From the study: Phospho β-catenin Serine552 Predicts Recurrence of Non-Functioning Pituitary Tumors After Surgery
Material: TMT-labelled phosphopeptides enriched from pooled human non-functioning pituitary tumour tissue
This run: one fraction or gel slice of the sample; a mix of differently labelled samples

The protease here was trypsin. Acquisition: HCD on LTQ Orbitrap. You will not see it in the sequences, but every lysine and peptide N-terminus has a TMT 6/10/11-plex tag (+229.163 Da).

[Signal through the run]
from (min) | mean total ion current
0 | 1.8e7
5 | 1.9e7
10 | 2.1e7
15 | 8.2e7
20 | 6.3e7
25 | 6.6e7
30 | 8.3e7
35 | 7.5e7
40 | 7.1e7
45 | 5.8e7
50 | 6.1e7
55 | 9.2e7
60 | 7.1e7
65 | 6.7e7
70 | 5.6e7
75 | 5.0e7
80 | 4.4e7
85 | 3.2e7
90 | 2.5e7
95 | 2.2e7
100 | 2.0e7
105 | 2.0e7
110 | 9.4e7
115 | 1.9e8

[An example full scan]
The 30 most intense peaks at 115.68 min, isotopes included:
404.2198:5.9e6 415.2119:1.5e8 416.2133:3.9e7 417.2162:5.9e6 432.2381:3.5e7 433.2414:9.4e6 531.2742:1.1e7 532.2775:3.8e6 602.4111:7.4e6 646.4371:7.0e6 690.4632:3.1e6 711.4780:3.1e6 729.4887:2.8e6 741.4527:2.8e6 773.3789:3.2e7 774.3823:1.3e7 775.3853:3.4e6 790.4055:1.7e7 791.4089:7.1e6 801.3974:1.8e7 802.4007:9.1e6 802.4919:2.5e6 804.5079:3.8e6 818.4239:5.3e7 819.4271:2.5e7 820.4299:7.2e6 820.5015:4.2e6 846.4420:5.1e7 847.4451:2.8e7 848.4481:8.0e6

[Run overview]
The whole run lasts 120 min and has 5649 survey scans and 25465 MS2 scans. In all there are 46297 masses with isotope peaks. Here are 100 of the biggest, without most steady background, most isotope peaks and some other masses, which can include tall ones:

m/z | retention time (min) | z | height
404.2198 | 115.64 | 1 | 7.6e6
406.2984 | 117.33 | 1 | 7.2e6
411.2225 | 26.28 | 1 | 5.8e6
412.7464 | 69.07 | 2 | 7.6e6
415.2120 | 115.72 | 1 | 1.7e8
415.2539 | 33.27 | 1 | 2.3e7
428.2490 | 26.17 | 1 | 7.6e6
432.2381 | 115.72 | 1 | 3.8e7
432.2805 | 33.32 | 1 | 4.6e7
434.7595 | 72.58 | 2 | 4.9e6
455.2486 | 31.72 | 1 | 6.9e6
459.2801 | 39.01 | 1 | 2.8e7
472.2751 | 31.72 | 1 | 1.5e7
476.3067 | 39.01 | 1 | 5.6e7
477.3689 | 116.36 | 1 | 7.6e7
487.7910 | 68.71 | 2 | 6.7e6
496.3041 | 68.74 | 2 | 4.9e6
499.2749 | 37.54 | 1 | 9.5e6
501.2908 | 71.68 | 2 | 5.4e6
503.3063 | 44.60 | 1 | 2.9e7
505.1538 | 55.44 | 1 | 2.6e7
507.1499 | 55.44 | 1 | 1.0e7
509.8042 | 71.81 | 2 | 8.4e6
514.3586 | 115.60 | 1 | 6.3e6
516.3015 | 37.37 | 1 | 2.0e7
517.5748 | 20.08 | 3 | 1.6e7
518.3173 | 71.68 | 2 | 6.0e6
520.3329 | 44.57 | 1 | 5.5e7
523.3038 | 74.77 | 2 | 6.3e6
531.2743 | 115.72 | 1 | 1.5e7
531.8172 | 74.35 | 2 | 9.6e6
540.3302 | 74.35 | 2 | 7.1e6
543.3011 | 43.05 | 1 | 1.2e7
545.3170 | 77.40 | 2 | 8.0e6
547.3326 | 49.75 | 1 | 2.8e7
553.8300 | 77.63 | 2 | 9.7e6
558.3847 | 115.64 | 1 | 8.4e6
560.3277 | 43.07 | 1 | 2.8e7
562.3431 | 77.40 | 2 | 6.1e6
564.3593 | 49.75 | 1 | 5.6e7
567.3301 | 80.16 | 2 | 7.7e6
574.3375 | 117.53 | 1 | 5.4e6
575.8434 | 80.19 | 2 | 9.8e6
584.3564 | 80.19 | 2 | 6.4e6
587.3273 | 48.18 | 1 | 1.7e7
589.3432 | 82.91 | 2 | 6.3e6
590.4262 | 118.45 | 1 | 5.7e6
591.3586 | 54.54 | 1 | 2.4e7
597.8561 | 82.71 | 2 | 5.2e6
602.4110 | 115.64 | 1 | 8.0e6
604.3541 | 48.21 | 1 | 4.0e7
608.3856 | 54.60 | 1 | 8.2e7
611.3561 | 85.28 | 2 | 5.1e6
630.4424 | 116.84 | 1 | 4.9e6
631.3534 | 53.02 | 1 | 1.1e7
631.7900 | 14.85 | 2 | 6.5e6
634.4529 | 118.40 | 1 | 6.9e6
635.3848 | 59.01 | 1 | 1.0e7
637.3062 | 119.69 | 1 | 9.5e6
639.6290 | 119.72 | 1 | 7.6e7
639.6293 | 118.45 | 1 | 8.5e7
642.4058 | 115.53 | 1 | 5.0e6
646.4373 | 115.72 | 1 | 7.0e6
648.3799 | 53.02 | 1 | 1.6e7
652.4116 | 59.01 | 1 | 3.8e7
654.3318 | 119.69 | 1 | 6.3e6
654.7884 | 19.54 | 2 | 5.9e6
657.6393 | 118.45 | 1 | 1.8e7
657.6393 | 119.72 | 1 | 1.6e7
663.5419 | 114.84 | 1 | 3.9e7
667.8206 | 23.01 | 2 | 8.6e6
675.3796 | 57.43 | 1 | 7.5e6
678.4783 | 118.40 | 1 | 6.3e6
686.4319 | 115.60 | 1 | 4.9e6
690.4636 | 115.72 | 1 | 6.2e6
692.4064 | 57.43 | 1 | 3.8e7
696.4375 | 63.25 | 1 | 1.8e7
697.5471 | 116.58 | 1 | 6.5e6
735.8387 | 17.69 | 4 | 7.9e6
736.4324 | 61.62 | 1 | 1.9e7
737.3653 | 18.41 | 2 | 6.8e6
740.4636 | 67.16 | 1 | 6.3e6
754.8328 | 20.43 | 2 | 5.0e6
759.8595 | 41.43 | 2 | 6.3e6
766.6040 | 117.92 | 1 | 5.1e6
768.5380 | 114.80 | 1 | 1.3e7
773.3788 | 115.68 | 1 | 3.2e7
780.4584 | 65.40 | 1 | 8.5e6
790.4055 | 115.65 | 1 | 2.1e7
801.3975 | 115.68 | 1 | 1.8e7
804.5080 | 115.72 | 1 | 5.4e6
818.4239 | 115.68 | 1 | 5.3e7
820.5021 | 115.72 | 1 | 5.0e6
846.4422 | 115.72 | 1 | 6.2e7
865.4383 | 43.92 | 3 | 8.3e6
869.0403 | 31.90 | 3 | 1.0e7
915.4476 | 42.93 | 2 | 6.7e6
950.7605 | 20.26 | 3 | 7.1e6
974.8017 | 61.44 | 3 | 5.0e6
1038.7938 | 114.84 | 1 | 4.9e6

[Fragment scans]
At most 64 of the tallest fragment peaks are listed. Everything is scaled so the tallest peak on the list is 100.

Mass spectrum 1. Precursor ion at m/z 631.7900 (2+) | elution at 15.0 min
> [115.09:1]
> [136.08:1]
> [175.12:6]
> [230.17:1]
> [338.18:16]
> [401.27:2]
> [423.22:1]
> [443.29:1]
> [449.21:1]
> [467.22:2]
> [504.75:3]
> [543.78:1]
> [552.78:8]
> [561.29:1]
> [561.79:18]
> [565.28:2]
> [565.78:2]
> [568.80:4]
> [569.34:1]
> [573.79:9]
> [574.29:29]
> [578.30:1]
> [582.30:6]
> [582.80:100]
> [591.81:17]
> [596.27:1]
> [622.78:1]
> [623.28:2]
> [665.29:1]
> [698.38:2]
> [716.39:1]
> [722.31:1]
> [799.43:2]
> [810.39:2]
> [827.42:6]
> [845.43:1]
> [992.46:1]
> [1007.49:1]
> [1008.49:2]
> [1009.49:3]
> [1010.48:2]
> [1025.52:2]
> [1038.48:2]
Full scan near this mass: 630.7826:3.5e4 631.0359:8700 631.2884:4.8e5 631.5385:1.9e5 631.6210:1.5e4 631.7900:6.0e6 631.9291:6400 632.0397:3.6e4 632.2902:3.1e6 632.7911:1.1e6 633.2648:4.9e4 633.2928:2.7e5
Peak identities:
y1: 175.12
y2: 338.18
y3: 467.22
y4: 596.27
b2: 443.29
y3-H2O: 449.21
y5-H3PO4: 665.29
y6-H3PO4: 722.31
b4-H3PO4: 569.34
b5-H3PO4: 698.38
b6-H3PO4: 827.42
precursor-H3PO4(2+): 582.80
precursor-H2O(2+): 622.78
precursor-NH3(2+): 623.28
imm. Y: 136.08
intact tag: 230.17
Possible peptides: {"GRGS[Phospho]EEYR": 0.99}

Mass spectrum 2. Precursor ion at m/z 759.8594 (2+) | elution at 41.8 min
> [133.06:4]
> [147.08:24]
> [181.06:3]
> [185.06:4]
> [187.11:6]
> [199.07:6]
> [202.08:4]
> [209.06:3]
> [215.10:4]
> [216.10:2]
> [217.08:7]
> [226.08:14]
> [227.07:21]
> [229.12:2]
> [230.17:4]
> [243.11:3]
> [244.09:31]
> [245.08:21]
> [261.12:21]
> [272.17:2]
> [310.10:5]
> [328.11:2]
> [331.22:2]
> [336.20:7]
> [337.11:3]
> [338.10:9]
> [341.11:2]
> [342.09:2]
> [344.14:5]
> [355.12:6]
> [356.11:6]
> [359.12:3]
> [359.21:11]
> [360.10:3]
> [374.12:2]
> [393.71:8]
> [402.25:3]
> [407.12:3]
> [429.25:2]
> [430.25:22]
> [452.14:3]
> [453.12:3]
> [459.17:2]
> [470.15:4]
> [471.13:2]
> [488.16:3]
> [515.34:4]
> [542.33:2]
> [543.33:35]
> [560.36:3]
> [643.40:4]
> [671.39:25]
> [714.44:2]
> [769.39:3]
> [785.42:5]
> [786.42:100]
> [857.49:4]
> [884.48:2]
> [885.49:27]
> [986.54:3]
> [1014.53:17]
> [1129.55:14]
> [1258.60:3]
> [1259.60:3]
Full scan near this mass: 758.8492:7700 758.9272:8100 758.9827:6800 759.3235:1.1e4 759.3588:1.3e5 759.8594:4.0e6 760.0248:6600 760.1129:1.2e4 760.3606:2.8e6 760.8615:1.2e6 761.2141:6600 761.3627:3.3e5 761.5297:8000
Peak identities:
y1: 147.08
y2: 261.12
b1: 359.21
b2: 430.25
b3: 543.33
b4: 671.39
b5: 786.42
b6: 885.49
b7: 1014.53
b8: 1129.55
b9: 1258.60
y2-H2O: 243.11
y2-NH3: 244.09
y4-NH3: 488.16
b5-NH3: 769.39
a1: 331.22
a2: 402.25
a3: 515.34
a4: 643.40
a6: 857.49
a7: 986.54
internal-DV-CO: 187.11
internal-DV: 215.10
internal-ED-CO: 217.08
internal-ED-H2O: 227.07
internal-VE: 229.12
internal-ED: 245.08
internal-DEN-H2O: 341.11
internal-DVE: 344.14
internal-EDE-H2O: 356.11
internal-DEN: 359.12
internal-EDE: 374.12
internal-DVED: 459.17
intact tag: 230.17
b9 iso1: 1259.60
Possible peptides: {"EALQDVEDENQ": 0.99}

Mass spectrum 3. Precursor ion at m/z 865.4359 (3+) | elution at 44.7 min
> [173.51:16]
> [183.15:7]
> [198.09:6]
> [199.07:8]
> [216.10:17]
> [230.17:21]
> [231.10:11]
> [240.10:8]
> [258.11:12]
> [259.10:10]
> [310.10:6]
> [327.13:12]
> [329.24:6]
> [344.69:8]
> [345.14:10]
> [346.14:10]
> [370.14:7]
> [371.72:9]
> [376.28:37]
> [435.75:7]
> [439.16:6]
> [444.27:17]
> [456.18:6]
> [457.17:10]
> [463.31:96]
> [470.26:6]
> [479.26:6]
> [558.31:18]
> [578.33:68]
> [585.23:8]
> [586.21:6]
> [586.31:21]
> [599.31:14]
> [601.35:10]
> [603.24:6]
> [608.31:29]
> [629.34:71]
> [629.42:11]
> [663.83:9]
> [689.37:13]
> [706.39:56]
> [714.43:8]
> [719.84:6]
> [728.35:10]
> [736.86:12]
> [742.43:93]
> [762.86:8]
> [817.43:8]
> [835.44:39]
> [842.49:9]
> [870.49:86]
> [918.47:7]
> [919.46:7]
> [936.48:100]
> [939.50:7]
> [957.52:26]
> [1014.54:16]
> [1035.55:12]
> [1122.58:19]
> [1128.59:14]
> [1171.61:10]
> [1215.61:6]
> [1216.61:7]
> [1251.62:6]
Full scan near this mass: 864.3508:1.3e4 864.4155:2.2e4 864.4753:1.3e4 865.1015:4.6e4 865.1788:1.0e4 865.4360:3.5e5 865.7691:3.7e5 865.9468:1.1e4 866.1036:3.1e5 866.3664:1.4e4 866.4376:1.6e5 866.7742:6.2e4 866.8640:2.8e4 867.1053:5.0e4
Peak identities:
y1: 376.28
y2: 463.31
y3: 578.33
y4: 706.39
y5: 835.44
y6: 936.48
y7: 1035.55
y8: 1122.58
y9: 1251.62
b1: 329.24
b2: 444.27
b3: 558.31
b4: 629.34
b5: 742.43
b6: 870.49
b7: 957.52
b8: 1014.54
b9: 1128.59
b10: 1215.61
y4-NH3: 689.37
y4-H2O(2+): 344.69
y5-H2O: 817.43
y6-H2O: 918.47
y6-NH3: 919.46
b7-H2O: 939.50
a4: 601.35
a5: 714.43
a6: 842.49
internal-QS-H2O: 198.09
internal-QS: 216.10
internal-TE: 231.10
internal-QE-H2O: 240.10
internal-QE: 258.11
internal-SGN: 259.10
internal-SQE-H2O: 327.13
internal-SQE: 345.14
internal-SGNS: 346.14
intact tag: 230.17
b10 iso1: 1216.61
Possible peptides: {"VDNALQSGNSQESVTEQDSK": 0.99}

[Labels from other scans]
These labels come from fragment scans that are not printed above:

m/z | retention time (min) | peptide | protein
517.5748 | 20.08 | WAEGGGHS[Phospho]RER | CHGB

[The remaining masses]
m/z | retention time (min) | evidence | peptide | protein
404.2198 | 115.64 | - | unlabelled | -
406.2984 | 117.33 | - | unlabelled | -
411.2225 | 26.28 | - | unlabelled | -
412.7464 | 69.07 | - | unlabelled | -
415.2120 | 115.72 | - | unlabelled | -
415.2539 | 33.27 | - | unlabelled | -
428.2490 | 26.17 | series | probably a PEG-type polymer or detergent, in a series with steps of C2H4O | -
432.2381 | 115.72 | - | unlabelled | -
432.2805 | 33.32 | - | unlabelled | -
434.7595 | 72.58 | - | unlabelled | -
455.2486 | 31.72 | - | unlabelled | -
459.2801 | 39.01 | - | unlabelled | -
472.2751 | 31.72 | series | probably a PEG-type polymer or detergent, in a series with steps of C2H4O | -
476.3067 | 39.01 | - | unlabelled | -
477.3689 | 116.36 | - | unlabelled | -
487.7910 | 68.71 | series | probably a PEG-type polymer or detergent, in a series with steps of C2H4O | -
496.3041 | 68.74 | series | probably a PEG-type polymer or detergent, in a series with steps of C2H4O | -
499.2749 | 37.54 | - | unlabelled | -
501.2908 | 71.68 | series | probably a PEG-type polymer or detergent, in a series with steps of C2H4O | -
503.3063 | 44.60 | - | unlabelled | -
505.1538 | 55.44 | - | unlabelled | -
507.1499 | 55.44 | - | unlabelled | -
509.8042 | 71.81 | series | probably a PEG-type polymer or detergent, in a series with steps of C2H4O | -
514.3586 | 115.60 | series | probably a PEG-type polymer or detergent, in a series with steps of C2H4O | -
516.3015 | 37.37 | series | probably a PEG-type polymer or detergent, in a series with steps of C2H4O | -
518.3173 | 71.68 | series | probably a PEG-type polymer or detergent, in a series with steps of C2H4O | -
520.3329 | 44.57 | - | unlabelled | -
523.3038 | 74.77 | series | probably a PEG-type polymer or detergent, in a series with steps of C2H4O | -
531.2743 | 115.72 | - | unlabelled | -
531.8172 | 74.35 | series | probably a PEG-type polymer or detergent, in a series with steps of C2H4O | -
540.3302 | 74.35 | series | probably a PEG-type polymer or detergent, in a series with steps of C2H4O | -
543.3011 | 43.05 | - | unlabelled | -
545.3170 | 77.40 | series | probably a PEG-type polymer or detergent, in a series with steps of C2H4O | -
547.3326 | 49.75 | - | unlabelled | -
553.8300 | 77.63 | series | probably a PEG-type polymer or detergent, in a series with steps of C2H4O | -
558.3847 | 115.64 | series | probably a PEG-type polymer or detergent, in a series with steps of C2H4O | -
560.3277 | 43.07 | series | probably a PEG-type polymer or detergent, in a series with steps of C2H4O | -
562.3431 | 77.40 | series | probably a PEG-type polymer or detergent, in a series with steps of C2H4O | -
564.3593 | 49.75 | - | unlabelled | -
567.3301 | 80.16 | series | probably a PEG-type polymer or detergent, in a series with steps of C2H4O | -
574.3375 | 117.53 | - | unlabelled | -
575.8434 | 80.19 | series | probably a PEG-type polymer or detergent, in a series with steps of C2H4O | -
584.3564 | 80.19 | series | probably a PEG-type polymer or detergent, in a series with steps of C2H4O | -
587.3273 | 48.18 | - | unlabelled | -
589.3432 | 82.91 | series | probably a PEG-type polymer or detergent, in a series with steps of C2H4O | -
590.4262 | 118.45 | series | probably a PEG-type polymer or detergent, in a series with steps of C2H4O | -
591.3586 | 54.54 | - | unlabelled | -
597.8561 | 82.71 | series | probably a PEG-type polymer or detergent, in a series with steps of C2H4O | -
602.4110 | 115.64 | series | probably a PEG-type polymer or detergent, in a series with steps of C2H4O | -
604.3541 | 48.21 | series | probably a PEG-type polymer or detergent, in a series with steps of C2H4O | -
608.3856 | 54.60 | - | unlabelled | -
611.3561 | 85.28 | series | probably a PEG-type polymer or detergent, in a series with steps of C2H4O | -
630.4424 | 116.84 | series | probably a PEG-type polymer or detergent, in a series with steps of C2H4O | -
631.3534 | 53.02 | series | probably a PEG-type polymer or detergent, in a series with steps of C2H4O | -
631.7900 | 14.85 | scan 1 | GRGS[Phospho]EEYR | CHGB
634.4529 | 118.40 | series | probably a PEG-type polymer or detergent, in a series with steps of C2H4O | -
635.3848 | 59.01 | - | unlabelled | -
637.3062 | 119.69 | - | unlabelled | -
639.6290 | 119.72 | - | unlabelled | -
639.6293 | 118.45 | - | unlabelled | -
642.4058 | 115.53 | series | probably a PEG-type polymer or detergent, in a series with steps of C2H4O | -
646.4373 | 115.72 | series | probably a PEG-type polymer or detergent, in a series with steps of C2H4O | -
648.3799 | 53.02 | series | probably a PEG-type polymer or detergent, in a series with steps of C2H4O | -
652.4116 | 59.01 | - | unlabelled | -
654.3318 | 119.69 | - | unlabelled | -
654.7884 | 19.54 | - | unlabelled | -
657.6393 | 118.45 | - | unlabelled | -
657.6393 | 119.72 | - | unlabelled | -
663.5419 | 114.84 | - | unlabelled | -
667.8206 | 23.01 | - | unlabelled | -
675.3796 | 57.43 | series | probably a PEG-type polymer or detergent, in a series with steps of C2H4O | -
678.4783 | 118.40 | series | probably a PEG-type polymer or detergent, in a series with steps of C2H4O | -
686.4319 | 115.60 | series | probably a PEG-type polymer or detergent, in a series with steps of C2H4O | -
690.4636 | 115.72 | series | probably a PEG-type polymer or detergent, in a series with steps of C2H4O | -
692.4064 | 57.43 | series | probably a PEG-type polymer or detergent, in a series with steps of C2H4O | -
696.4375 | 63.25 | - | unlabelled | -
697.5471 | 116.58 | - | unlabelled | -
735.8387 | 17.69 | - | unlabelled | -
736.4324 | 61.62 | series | probably a PEG-type polymer or detergent, in a series with steps of C2H4O | -
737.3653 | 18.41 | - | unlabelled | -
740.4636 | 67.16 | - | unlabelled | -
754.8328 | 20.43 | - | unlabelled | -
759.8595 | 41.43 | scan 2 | EALQDVEDENQ | YWHAE
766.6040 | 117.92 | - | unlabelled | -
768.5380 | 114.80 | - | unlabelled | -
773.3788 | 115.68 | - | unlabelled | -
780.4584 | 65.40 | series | probably a PEG-type polymer or detergent, in a series with steps of C2H4O | -
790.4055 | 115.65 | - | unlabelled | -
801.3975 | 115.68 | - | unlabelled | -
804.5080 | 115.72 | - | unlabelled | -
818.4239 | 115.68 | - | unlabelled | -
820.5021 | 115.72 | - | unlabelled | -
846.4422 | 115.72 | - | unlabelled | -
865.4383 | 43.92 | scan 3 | VDNALQSGNSQESVTEQDSK | IGKC (or a close relative)
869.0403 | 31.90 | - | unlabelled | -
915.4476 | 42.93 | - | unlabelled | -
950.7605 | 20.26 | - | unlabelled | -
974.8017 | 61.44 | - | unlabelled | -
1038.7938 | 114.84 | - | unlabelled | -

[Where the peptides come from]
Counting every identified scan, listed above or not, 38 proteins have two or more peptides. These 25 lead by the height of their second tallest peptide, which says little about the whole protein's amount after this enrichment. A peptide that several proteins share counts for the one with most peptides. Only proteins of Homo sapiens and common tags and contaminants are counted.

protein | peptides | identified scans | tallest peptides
Secretogranin-1 (CHGB, P05060) | 14 | 52 | 1.6e7 6.5e6 4.0e6
Serine/arginine repetitive matrix protein 1 (SRRM1, Q8IYB3) | 9 | 14 | 1.4e6 1.3e6 1.1e6
14-3-3 protein zeta/delta (YWHAZ, P63104) | 2 | 14 | 4.4e6 4.8e5
Albumin (ALB, P02768) | 6 | 9 | 7.1e5 4.7e5 1.7e5
Nuclear ubiquitous casein and cyclin-dependent kinase substrate 1 (NUCKS1, Q9H1E3) | 5 | 6 | 2.8e5 2.7e5 2.5e5
Fibrinogen alpha chain (FGA, P02671) | 3 | 9 | 1.8e6 2.6e5 2.1e5
RNA-binding protein 26 (RBM26, Q5T8P6) | 2 | 2 | 2.9e5 2.3e5
Prothymosin alpha (PTMA, P06454) | 2 | 5 | 2.7e5 2.0e5
Serine/arginine repetitive matrix protein 2 (SRRM2, Q9UQ35) | 9 | 16 | 2.0e6 1.9e5 0
H/ACA ribonucleoprotein complex subunit DKC1 (DKC1, O60832) | 2 | 4 | 3.2e5 1.6e5
Microtubule-associated protein 1B (MAP1B, P46821) | 3 | 4 | 2.3e5 1.3e5 0
14-3-3 protein beta/alpha (YWHAB, P31946) | 2 | 2 | 3.8e5 1.2e5
General vesicular transport factor p115 (USO1, O60763) | 3 | 4 | 2.2e5 1.1e5 3.5e4
Reticulon-1 (RTN1, Q16799) | 2 | 3 | 1.7e5 1.0e5
Protein PML (PML, P29590) | 2 | 2 | 2.1e5 9.7e4
Isoform 2 of Retrotransposon-derived protein PEG10 (PEG10, Q86TG7-2) (or a close relative) | 2 | 3 | 9.2e4 8.9e4
Protein KRI1 homolog (KRI1, Q8N9T8) | 2 | 2 | 4.0e5 8.9e4
Immunoglobulin kappa constant (IGKC, P01834) (or a close relative) | 2 | 18 | 8.3e6 8.6e4
14-3-3 protein epsilon (YWHAE, P62258) | 2 | 7 | 6.3e6 7.5e4
Chromogranin-A (CHGA, P10645) | 2 | 3 | 1.0e5 7.3e4
14-3-3 protein gamma (YWHAG, P61981) | 2 | 10 | 4.8e6 6.7e4
Histone H1.4 (H1-4, P10412) | 2 | 5 | 2.3e5 6.4e4
Histone H2B type 1-D (H2BC5, P58876) (or a close relative) | 2 | 2 | 2.4e5 5.6e4
Spectrin beta chain, non-erythrocytic 1 (SPTBN1, Q01082) | 2 | 8 | 4.3e6 5.0e4
Calnexin (CANX, P27824) | 2 | 2 | 2.9e5 4.1e4